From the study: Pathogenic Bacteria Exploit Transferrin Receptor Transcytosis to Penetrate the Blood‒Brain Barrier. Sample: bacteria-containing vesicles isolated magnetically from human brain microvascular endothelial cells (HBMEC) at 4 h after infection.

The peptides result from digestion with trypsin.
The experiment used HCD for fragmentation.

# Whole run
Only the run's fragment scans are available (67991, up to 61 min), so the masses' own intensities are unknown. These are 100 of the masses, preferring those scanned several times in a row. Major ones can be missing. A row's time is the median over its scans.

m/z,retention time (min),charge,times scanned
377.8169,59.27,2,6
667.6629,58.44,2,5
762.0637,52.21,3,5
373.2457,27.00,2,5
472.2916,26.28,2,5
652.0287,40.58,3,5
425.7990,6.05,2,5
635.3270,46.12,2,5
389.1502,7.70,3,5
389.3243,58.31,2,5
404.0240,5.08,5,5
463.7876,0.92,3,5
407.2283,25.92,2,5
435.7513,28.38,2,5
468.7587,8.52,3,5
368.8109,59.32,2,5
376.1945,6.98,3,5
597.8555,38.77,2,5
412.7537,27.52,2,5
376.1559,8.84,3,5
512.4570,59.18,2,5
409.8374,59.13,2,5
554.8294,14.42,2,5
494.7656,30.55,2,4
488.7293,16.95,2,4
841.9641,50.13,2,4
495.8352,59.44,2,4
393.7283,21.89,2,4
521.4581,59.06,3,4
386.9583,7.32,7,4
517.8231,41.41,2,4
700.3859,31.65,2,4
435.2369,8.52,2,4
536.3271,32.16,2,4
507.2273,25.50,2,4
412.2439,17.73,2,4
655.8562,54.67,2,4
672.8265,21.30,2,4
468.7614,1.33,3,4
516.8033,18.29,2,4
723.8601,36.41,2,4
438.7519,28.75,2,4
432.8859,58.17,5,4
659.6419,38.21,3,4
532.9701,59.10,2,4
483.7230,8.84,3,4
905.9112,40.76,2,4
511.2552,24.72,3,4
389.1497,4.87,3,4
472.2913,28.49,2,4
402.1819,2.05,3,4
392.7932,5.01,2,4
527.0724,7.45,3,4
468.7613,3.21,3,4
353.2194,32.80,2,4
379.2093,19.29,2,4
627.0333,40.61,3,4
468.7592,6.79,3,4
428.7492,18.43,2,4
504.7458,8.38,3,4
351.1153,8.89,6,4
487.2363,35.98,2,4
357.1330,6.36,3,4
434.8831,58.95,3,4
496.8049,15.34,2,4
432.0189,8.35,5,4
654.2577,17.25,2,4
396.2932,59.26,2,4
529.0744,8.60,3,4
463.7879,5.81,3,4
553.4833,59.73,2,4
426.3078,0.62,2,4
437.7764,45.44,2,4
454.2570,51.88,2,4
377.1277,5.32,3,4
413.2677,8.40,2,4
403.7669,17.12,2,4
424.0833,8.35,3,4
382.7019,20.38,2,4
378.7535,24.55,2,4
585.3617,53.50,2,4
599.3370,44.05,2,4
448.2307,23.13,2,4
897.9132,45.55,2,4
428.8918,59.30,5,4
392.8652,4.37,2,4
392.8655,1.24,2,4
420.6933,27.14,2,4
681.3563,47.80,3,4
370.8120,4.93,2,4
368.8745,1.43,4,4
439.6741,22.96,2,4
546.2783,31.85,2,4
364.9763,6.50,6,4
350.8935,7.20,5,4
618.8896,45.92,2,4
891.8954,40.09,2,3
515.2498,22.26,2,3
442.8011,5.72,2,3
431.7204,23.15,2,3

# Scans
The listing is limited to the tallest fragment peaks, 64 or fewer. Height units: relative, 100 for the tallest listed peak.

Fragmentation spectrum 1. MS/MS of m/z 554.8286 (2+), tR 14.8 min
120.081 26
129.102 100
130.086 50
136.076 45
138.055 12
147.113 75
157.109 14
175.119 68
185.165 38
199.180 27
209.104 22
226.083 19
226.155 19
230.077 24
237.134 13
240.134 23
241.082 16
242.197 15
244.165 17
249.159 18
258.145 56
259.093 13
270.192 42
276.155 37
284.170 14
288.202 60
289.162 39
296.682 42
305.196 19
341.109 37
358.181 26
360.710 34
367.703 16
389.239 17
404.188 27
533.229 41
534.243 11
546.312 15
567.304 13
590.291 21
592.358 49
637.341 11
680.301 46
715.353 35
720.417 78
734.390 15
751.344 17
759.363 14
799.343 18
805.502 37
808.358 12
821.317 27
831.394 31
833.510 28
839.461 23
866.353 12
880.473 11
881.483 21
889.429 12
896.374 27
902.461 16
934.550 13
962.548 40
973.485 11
Rank 1: RLPPQQIEK, 99%
Protein: F-actin-capping protein subunit beta (CAPZB, P47756)
Assigned peaks: y1-18 129.102 | b6 720.417 | y1 147.113 | y2-18 258.145 | y1-17 130.086 | b5 592.358 | b2 270.192 | b5(2+) 296.682 | b8 962.548 | y2 276.155 | b6(2+) 360.710 | y7 839.461 | y3 389.239 | a2 242.197 | p-17(2+) 546.312 | a8 934.550

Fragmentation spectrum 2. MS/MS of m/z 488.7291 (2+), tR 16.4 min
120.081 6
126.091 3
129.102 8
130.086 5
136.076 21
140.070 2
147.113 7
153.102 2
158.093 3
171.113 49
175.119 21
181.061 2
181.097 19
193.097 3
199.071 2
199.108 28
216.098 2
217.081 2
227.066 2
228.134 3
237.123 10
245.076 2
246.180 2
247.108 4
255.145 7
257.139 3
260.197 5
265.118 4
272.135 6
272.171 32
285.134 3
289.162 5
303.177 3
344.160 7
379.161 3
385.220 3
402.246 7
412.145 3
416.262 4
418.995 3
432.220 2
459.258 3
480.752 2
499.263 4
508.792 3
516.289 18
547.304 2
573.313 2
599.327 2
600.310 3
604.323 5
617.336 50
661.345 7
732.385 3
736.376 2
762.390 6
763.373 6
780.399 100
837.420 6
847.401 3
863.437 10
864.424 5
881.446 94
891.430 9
Rank 1: EDAGGMIQR, 90%
Protein: Stalled ribosome sensor GCN1 (GCN1, Q92616)
Assigned peaks: y1 175.119 | y6 661.345 | y5 604.323 | y3 416.262 | y2 303.177 | y8 847.401 | y7 732.385 | y1-17 158.093 | b5-18 412.145 | b2-18 227.066 | b2 245.076 | a2 217.081 | y4 547.304

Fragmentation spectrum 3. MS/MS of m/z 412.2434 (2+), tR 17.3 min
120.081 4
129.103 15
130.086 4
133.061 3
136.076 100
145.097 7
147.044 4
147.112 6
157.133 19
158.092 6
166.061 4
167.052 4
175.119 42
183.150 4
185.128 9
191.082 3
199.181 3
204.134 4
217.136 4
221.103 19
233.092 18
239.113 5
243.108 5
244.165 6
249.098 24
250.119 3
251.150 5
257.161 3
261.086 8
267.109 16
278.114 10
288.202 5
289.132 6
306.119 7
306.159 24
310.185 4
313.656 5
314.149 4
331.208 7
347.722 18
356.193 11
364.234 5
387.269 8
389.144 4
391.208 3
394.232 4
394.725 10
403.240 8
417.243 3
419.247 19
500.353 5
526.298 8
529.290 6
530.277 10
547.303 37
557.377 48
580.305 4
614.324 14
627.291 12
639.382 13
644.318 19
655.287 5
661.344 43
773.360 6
Rank 1: EHGLLVR, 99%
Protein: HBS1-like protein (HBS1L, Q9Y450)
Assigned peaks: y5 557.377 | y1 175.119 | b2-18 249.098 | y6(2+) 347.722 | b2 267.109 | y3 387.269 | p-18(2+) 403.240 | b3-18 306.119 | y1-17 158.092 | y4 500.353 | a2 239.113 | y2-17 257.161

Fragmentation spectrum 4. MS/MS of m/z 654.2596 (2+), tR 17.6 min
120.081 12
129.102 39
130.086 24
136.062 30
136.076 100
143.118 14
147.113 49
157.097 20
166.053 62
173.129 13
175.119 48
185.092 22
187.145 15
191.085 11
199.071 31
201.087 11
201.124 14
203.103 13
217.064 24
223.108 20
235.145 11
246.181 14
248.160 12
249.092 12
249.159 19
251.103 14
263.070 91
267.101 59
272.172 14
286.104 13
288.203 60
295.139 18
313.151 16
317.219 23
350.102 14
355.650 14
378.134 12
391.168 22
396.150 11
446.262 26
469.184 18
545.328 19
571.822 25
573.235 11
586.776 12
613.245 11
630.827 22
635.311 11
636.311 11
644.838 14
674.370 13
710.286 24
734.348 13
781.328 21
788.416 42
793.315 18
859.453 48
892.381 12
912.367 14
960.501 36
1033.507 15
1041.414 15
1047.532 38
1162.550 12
Rank 1: PSQMEHAMETM[Oxidation], 99%
Protein: Protein S100-A10 (S100A10, P60903)
Assigned peaks: y1 166.053 | y2 267.101 | b6 710.286 | b2 185.092 | b7(2+) 391.168 | b7 781.328 | a2 157.097 | internal MEHA 469.184 | b3-18 295.139 | b3 313.151 | b9 1041.414 | b8 912.367 | b6(2+) 355.650 | y2-64 203.103 | y2-18 249.092 | y3-18 378.134 | b5 573.235

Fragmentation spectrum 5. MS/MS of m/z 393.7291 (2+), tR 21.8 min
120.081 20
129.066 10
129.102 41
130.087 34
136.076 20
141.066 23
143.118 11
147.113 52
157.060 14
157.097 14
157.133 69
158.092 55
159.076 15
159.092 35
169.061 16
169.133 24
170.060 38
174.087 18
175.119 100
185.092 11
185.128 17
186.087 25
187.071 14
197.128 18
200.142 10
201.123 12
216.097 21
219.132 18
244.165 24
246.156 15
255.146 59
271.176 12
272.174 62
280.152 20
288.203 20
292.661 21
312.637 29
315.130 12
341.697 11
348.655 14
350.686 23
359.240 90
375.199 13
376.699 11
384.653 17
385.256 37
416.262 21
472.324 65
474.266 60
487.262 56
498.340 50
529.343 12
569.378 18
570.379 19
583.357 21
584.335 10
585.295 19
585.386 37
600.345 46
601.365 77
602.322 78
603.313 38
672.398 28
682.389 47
Rank 1: NAEIALR, 99%
Protein: Nucleoporin p58/p45 (NUP58, Q9BVL2)
Assigned peaks: y1 175.119 | y3 359.240 | y5 601.365 | y4 472.324 | a2 158.092 | y6 672.398 | b2 186.087 | y5-18 583.357 | y2 288.203 | b2-17 169.061 | y2-17 271.176 | b3 315.130 | y5-17 584.335

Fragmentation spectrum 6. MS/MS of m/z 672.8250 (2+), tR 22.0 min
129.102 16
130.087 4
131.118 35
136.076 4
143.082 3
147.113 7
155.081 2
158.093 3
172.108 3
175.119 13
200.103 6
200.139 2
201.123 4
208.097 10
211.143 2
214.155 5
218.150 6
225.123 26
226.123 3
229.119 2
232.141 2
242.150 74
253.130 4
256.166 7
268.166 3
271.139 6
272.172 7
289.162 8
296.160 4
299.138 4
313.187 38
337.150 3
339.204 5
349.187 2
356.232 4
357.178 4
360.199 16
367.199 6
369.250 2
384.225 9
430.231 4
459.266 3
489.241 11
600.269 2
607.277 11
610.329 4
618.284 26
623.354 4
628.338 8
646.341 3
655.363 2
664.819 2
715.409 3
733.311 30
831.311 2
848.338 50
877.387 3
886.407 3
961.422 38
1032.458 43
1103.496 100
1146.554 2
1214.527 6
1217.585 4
Rank 1: LQAALDDEEAGGR, 99%
Protein: Heterogeneous nuclear ribonucleoprotein U (HNRNPU, Q00839)
Assigned peaks: y11 1103.496 | b2 242.150 | y8 848.338 | y10 1032.458 | b3 313.187 | y9 961.422 | y7 733.311 | y6 618.284 | b2-17 225.123 | y4 360.199 | y1 175.119 | y5 489.241 | y12-18(2+) 607.277 | b4 384.225 | y3 289.162 | internal AAL 256.166 | internal QAA 271.139 | y12-17 1214.527 | b4-17 367.199 | internal QA 200.103 | a2 214.155 | b3-17 296.160 | internal LD-28 201.123 | a4 356.232 | y1-17 158.093 | internal QA-28 172.108 | internal AA 143.082 | internal LD 229.119 | y8-17 831.311 | y6-18 600.269 | y2 232.141

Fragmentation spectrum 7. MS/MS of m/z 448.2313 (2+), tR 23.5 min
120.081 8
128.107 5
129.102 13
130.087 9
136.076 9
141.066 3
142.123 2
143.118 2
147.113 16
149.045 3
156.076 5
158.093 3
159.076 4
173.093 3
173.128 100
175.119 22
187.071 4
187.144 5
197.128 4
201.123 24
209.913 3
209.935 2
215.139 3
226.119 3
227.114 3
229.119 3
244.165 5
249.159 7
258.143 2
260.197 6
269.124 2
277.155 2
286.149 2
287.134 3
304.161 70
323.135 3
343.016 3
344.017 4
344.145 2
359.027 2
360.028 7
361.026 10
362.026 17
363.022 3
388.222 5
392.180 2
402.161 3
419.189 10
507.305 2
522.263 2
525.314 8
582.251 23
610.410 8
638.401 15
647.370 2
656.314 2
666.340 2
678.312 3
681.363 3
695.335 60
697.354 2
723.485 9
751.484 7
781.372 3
Rank 1: SILYDER, 99%
Protein: Proteasome subunit alpha type-2 (PSMA2, P25787)
Assigned peaks: a2 173.128 | y2 304.161 | y5 695.335 | b2 201.123 | y4 582.251 | y1 175.119 | y3 419.189 | imm(Y) 136.076 | internal LY-28 249.159 | y2-17 287.134 | y3-17 402.161 | y1-17 158.093 | y5-17 678.312 | internal LY 277.155 | internal LYD 392.180 | y2-18 286.149

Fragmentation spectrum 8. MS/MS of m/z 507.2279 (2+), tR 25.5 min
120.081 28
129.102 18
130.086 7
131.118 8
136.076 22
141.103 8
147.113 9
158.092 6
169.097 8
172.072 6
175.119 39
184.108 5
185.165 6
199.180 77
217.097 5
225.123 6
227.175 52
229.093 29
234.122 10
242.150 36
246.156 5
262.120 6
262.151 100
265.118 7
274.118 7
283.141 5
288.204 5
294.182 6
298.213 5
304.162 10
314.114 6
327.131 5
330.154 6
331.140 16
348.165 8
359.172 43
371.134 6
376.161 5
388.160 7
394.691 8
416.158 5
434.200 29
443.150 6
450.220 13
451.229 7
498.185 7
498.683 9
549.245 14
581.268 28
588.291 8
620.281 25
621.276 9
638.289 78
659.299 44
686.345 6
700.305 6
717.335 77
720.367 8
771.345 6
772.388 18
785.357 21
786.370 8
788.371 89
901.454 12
Rank 1: GGNFGFGDSR, 99%
Protein: Heterogeneous nuclear ribonucleoproteins A2/B1 (HNRNPA2B1, P22626)
Assigned peaks: y2 262.151 | y6 638.289 | y1 175.119 | y4 434.200 | b3 229.093 | imm(F) 120.081 | y5 581.268 | y6-18 620.281 | y7 785.357 | a4 348.165 | y1-17 158.092 | internal GFG 262.120 | b4 376.161 | b5-17 416.158

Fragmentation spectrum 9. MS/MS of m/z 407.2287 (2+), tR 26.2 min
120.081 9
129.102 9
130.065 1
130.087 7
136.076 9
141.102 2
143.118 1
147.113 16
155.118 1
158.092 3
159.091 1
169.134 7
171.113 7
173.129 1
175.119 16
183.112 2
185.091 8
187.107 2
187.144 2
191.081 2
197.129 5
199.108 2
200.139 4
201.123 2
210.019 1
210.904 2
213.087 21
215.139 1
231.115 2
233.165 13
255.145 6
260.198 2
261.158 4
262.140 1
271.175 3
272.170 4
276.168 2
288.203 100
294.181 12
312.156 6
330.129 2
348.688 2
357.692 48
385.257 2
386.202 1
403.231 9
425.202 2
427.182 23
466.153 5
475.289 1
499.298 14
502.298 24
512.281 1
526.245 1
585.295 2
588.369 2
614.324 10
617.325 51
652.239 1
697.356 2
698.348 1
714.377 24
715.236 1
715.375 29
Rank 1: VPDVDIR, 99%
Protein: Neuroblast differentiation-associated protein AHNAK (AHNAK, Q09666)
Assigned peaks: y2 288.203 | y5 617.325 | y6(2+) 357.692 | y4 502.298 | y6 714.377 | internal PDVD 427.182 | internal PD 213.087 | y1 175.119 | y3 403.231 | internal PD-28 185.091 | a2 169.134 | b3 312.156 | b2 197.129 | y1-17 158.092 | y2-17 271.175 | internal DVD 330.129 | y6-17 697.356 | y6-18(2+) 348.688 | y3-17 386.202

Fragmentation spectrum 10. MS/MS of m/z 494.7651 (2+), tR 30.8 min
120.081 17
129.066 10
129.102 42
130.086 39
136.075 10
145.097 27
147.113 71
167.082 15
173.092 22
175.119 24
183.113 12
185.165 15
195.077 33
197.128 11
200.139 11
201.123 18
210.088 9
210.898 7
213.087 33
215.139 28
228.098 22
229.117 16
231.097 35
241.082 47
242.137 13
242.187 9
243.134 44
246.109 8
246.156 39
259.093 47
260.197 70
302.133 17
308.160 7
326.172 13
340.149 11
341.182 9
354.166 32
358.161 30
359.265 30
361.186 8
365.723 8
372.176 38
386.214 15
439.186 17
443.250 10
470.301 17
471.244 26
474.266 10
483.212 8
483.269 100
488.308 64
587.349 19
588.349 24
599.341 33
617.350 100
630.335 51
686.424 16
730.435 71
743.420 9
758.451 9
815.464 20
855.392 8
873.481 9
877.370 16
Rank 1: EELEEVIK, 99%
Protein: Proteasome subunit alpha type-5 (PSMA5, P28066)
Assigned peaks: y5 617.350 | y1 147.113 | y6 730.435 | y2 260.197 | y4 488.308 | b2-18 241.082 | b2 259.093 | internal EL 243.134 | y1-18 129.102 | y1-17 130.086 | b3 372.176 | a2 231.097 | y5-18 599.341 | b3-18 354.166 | internal EEV 358.161 | y3 359.265 | internal EL-28 215.139 | internal LEEV 471.244 | internal EV-28 201.123 | y4-18 470.301 | internal EV 229.117 | internal EEV-18 340.149 | y2-18 242.187 | y6(2+) 365.723 | b4-18 483.212

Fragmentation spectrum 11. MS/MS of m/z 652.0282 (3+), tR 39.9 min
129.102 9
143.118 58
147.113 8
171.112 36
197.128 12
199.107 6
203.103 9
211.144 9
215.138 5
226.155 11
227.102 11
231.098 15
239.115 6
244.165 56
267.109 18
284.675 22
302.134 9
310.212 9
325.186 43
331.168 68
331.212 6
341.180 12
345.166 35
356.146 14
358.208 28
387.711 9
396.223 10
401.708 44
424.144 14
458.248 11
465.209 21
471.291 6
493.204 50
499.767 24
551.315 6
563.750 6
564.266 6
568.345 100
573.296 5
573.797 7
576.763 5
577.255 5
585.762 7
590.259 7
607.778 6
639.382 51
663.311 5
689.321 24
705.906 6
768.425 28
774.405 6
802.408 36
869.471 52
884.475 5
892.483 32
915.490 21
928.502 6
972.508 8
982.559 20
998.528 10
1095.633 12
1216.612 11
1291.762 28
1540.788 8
Rank 1: VAPEEHPVLLTEAPLNPK, 99%
Protein: Actin, cytoplasmic 2 (ACTG1, P63261) (or a close relative)
Assigned peaks: y5 568.345 | a2 143.118 | y2 244.165 | y8 869.471 | y6 639.382 | internal PEEH 493.204 | internal PLN 325.186 | b2 171.112 | y16(2+) 892.483 | y12 1291.762 | y3 358.208 | y7 768.425 | internal PEEHPV 689.321 | y5(2+) 284.675 | y9 982.559 | internal EH 267.109 | internal TE 231.098 | internal PEE 356.146 | y3-17 341.180 | internal PV 197.128 | y10 1095.633 | y2-18 226.155 | internal PE 227.102 | internal APLN 396.223 | internal PVL 310.212 | internal TE-28 203.103 | internal TEA 302.134 | y1-18 129.102 | internal PL 211.144 | y1 147.113 | b9 972.508 | internal PEEHP 590.259 | y5-17 551.315 | internal EH-28 239.115 | y13-18(2+) 705.906 | internal PE-28 199.107 | y4 471.291 | b6 663.311 | internal LT 215.138

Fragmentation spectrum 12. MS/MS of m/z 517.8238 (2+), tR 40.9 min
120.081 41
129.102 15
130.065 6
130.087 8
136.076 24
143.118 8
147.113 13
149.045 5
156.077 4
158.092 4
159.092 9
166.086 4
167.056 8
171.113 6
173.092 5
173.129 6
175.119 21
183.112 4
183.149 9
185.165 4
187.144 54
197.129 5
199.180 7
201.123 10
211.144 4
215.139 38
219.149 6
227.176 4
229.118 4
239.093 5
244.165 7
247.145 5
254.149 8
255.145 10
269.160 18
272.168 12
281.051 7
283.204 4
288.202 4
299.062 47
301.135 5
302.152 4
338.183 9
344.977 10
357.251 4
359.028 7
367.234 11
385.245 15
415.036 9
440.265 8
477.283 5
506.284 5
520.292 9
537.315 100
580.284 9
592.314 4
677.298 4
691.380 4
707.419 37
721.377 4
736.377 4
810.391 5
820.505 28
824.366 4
Rank 1: TLIGIPPAPR, 99%
Protein: Stress-70 protein, mitochondrial (HSPA9, P38646)
Assigned peaks: y5 537.315 | a2 187.144 | b2 215.139 | y7 707.419 | y8 820.505 | y1 175.119 | y5(2+) 269.160 | b4 385.245 | b4-18 367.234 | y2-17 255.145 | y5-17 520.292 | internal IP-28 183.149 | internal IG-28 143.118 | y4 440.265 | internal LI-28 199.180 | internal IG 171.113 | b2-18 197.129 | internal IP 211.144 | a4 357.251 | internal LI 227.176 | y1-17 158.092

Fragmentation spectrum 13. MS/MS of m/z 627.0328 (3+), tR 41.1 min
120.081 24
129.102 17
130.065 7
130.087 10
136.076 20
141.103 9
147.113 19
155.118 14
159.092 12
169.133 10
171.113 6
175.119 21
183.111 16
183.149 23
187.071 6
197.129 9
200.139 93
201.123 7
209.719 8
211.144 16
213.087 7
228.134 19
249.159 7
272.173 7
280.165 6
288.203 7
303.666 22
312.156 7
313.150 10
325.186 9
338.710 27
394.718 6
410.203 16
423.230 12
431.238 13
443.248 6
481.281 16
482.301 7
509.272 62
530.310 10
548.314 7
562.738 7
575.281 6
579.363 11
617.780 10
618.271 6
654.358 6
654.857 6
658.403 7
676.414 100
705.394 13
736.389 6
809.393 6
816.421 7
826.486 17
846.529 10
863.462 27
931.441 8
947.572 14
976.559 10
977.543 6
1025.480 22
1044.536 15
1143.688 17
Rank 1: NLPPSGAVPVTGIPPHVVK, 99%
Protein: Ras GTPase-activating protein-binding protein 1 (G3BP1, Q13283)
Assigned peaks: y6 676.414 | a2 200.139 | b5 509.272 | y6(2+) 338.710 | internal LP-28 183.149 | b2 228.134 | y1 147.113 | y17(2+) 826.486 | y11 1143.688 | y1-18 129.102 | internal PPSGA 410.203 | internal VT-18 183.111 | a5 481.281 | internal LP 211.144 | y9 947.572 | internal PPHV 431.238 | y5 579.363 | internal PSGA 313.150 | internal VP-28 169.133 | y1-17 130.087 | y8 846.529 | internal PPHVV 530.310 | internal VP 197.129 | b3 325.186 | y4 482.301 | internal VT 201.123 | b9-17 816.421 | b8 736.389 | internal AV 171.113

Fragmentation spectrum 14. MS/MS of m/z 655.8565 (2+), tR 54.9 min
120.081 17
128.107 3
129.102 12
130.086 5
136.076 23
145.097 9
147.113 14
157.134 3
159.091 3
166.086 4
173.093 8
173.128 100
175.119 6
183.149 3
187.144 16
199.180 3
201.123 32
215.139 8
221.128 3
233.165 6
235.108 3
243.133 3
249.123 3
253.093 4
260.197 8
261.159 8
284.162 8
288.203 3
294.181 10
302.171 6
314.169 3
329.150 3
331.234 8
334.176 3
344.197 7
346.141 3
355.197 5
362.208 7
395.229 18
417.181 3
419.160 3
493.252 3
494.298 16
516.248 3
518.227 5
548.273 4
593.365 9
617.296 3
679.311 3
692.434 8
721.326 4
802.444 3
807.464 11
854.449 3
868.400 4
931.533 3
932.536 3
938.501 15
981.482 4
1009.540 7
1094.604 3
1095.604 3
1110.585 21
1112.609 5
Rank 1: TVTAMDVVYALK, 99%
Protein: Histone H4 (H4C1, P62805)
Assigned peaks: a2 173.128 | b2 201.123 | imm(Y) 136.076 | y10 1110.585 | y7-18(2+) 395.229 | y4 494.298 | y8 938.501 | y1 147.113 | y1-18 129.102 | y7 807.464 | internal TA-28 145.097 | y5 593.365 | y3 331.234 | b3-18 284.162 | internal TA 173.093 | y6 692.434 | y2 260.197 | internal VVY 362.208 | y9 1009.540 | b3 302.171 | b4-18 355.197 | y1-17 130.086 | internal TAMD 419.160 | internal AMDV 417.181 | internal MDV 346.141 | internal YA 235.108 | internal VYA 334.176 | internal DVV 314.169

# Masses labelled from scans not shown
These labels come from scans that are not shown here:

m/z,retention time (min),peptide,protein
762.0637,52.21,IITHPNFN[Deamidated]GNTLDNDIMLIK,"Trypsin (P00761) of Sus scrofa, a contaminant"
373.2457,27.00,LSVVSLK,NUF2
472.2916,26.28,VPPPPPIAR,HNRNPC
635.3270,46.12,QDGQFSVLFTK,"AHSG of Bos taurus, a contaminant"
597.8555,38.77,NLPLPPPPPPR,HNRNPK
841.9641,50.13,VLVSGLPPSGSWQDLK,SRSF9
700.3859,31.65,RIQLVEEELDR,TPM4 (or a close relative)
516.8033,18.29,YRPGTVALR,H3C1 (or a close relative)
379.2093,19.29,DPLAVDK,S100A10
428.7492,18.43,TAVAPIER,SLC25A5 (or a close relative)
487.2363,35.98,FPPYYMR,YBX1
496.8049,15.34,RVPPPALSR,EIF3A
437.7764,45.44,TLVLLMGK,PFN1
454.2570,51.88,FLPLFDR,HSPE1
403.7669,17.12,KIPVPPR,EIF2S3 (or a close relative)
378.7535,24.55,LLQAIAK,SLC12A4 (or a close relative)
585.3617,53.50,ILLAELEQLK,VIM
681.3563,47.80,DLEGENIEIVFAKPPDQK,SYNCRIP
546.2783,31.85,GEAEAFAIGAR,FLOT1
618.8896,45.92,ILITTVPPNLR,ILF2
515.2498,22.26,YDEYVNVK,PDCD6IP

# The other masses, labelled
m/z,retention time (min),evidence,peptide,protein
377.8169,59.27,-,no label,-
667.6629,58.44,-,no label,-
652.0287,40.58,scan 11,VAPEEHPVLLTEAPLNPK,ACTG1 (or a close relative)
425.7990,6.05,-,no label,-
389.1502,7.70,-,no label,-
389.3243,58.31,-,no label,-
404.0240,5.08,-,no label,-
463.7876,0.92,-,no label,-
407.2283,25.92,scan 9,VPDVDIR,AHNAK
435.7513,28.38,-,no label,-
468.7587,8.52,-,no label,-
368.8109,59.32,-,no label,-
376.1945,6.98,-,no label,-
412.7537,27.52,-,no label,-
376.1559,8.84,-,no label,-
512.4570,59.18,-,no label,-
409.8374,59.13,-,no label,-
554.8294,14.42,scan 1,RLPPQQIEK,CAPZB
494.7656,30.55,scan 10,EELEEVIK,PSMA5
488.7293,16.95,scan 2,EDAGGMIQR,GCN1
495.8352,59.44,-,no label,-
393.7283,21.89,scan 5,NAEIALR,NUP58
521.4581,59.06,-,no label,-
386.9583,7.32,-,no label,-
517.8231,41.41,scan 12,TLIGIPPAPR,HSPA9
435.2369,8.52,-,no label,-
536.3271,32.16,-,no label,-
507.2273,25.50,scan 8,GGNFGFGDSR,HNRNPA2B1
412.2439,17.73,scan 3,EHGLLVR,HBS1L
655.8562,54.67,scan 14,TVTAMDVVYALK,H4C1
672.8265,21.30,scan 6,LQAALDDEEAGGR,HNRNPU
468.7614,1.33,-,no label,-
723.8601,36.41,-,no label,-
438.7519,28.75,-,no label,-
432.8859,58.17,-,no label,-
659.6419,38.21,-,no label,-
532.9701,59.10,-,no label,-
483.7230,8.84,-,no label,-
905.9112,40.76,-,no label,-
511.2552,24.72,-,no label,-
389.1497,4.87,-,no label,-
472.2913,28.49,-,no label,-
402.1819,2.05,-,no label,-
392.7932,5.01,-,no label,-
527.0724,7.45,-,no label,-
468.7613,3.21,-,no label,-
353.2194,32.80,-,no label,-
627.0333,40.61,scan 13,NLPPSGAVPVTGIPPHVVK,G3BP1
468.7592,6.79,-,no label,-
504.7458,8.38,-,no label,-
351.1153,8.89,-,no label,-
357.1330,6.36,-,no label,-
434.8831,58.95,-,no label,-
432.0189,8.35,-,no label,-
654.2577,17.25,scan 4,PSQMEHAMETM[Oxidation],S100A10
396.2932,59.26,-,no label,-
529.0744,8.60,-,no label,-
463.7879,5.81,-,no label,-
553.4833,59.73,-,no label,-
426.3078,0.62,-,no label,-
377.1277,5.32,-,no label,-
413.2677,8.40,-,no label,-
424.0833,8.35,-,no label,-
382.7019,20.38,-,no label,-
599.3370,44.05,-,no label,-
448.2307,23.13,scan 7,SILYDER,PSMA2
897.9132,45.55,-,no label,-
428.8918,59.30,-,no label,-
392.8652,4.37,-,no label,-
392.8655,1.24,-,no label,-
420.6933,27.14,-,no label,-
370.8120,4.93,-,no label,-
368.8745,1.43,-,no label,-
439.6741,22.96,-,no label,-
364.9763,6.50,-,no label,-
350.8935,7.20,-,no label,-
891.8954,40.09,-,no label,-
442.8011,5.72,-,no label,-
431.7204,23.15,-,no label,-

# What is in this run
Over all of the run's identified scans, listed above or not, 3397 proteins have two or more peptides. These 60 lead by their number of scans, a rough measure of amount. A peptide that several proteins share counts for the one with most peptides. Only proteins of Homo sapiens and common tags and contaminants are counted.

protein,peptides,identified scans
"Neuroblast differentiation-associated protein AHNAK (AHNAK, Q09666)",276,372
"Plectin (PLEC, Q15149)",182,201
"Actin, cytoplasmic 2 (ACTG1, P63261) (or a close relative)",55,134
"Cytoplasmic dynein 1 heavy chain 1 (DYNC1H1, Q14204)",118,120
"Spectrin alpha chain, non-erythrocytic 1 (SPTAN1, Q13813)",111,116
"Microtubule-actin cross-linking factor 1, isoforms 1/2/3/4/5 (MACF1, Q9UPN3)",110,111
"Myosin-9 (MYH9, P35579)",89,103
"Vimentin (VIM, P08670)",62,103
"Filamin-A (FLNA, P21333)",92,101
"Spectrin beta chain, non-erythrocytic 1 (SPTBN1, Q01082)",85,91
"Myoferlin (MYOF, Q9NZM1)",81,86
"Filamin-B (FLNB, O75369)",77,84
"Protein AHNAK2 (AHNAK2, Q8IVF2)",79,83
"DNA-dependent protein kinase catalytic subunit (PRKDC, P78527)",79,80
"Kinectin (KTN1, Q86UP2)",66,79
"Fatty acid synthase (FASN, P49327)",74,76
"60 kDa heat shock protein, mitochondrial (HSPD1, P10809)",51,75
"U5 small nuclear ribonucleoprotein 200 kDa helicase (SNRNP200, O75643)",65,69
"Prelamin-A/C (LMNA, P02545)",49,69
"Clathrin heavy chain 1 (CLTC, Q00610)",61,66
"Ras GTPase-activating-like protein IQGAP1 (IQGAP1, P46940)",61,65
"Heat shock protein HSP 90-beta (HSP90AB1, P08238)",48,65
"Trypsin (P00761, Sus scrofa), a common contaminant",28,64
"Endoplasmic reticulum chaperone BiP (HSPA5, P11021)",46,63
"Bifunctional glutamate/proline--tRNA ligase (EPRS1, P07814)",55,62
"Talin-1 (TLN1, Q9Y490)",59,61
"Alpha-actinin-4 (ACTN4, O43707)",52,61
"Heterogeneous nuclear ribonucleoproteins A2/B1 (HNRNPA2B1, P22626)",35,61
"Desmoplakin (DSP, P15924)",59,60
"Pre-mRNA-processing-splicing factor 8 (PRPF8, Q6P2Q9)",58,60
"Endoplasmin (HSP90B1, P14625)",51,60
"Glyceraldehyde-3-phosphate dehydrogenase (GAPDH, P04406)",37,60
"Utrophin (UTRN, P46939)",59,59
"Heterogeneous nuclear ribonucleoprotein M (HNRNPM, P52272)",43,58
"Pyruvate kinase PKM (PKM, P14618)",36,57
"Cytoskeleton-associated protein 5 (CKAP5, Q14008)",55,56
"A-kinase anchor protein 12 (AKAP12, Q02952)",53,56
"Eukaryotic translation initiation factor 3 subunit A (EIF3A, Q14152)",51,56
"ATP synthase F(1) complex subunit beta, mitochondrial (ATP5F1B, P06576)",39,54
"Stress-70 protein, mitochondrial (HSPA9, P38646)",36,54
"Keratin, type II cytoskeletal 8 (KRT8, P05787)",34,52
"Nucleoprotein TPR (TPR, P12270)",49,51
"Heat shock cognate 71 kDa protein (HSPA8, P11142)",39,51
"Nuclear mitotic apparatus protein 1 (NUMA1, Q14980)",47,50
"Protein disulfide-isomerase A4 (PDIA4, P13667)",38,50
"Proliferation marker protein Ki-67 (MKI67, P46013)",49,49
"E3 SUMO-protein ligase RanBP2 (RANBP2, P49792)",49,49
"Protein PRRC2C (PRRC2C, Q9Y520)",48,49
"Elongation factor 1-alpha 1 (EEF1A1, P68104) (or a close relative)",31,49
"Splicing factor 3B subunit 1 (SF3B1, O75533)",43,48
"Protein disulfide-isomerase (P4HB, P07237)",40,48
"Keratin, type I cytoskeletal 18 (KRT18, P05783)",34,48
"Tubulin beta chain (TUBB, P07437)",34,48
"Neutral alpha-glucosidase AB (GANAB, Q14697)",44,47
"Leucine-rich PPR motif-containing protein, mitochondrial (LRPPRC, P42704)",44,46
"Nesprin-2 (SYNE2, Q8WXH0)",45,45
"Isoleucine--tRNA ligase, cytoplasmic (IARS1, P41252)",41,45
"Tubulin alpha-1B chain (TUBA1B, P68363) (or a close relative)",33,45
"Annexin A2 (ANXA2, P07355)",25,45
"Microtubule-associated protein 4 (MAP4, P27816)",40,44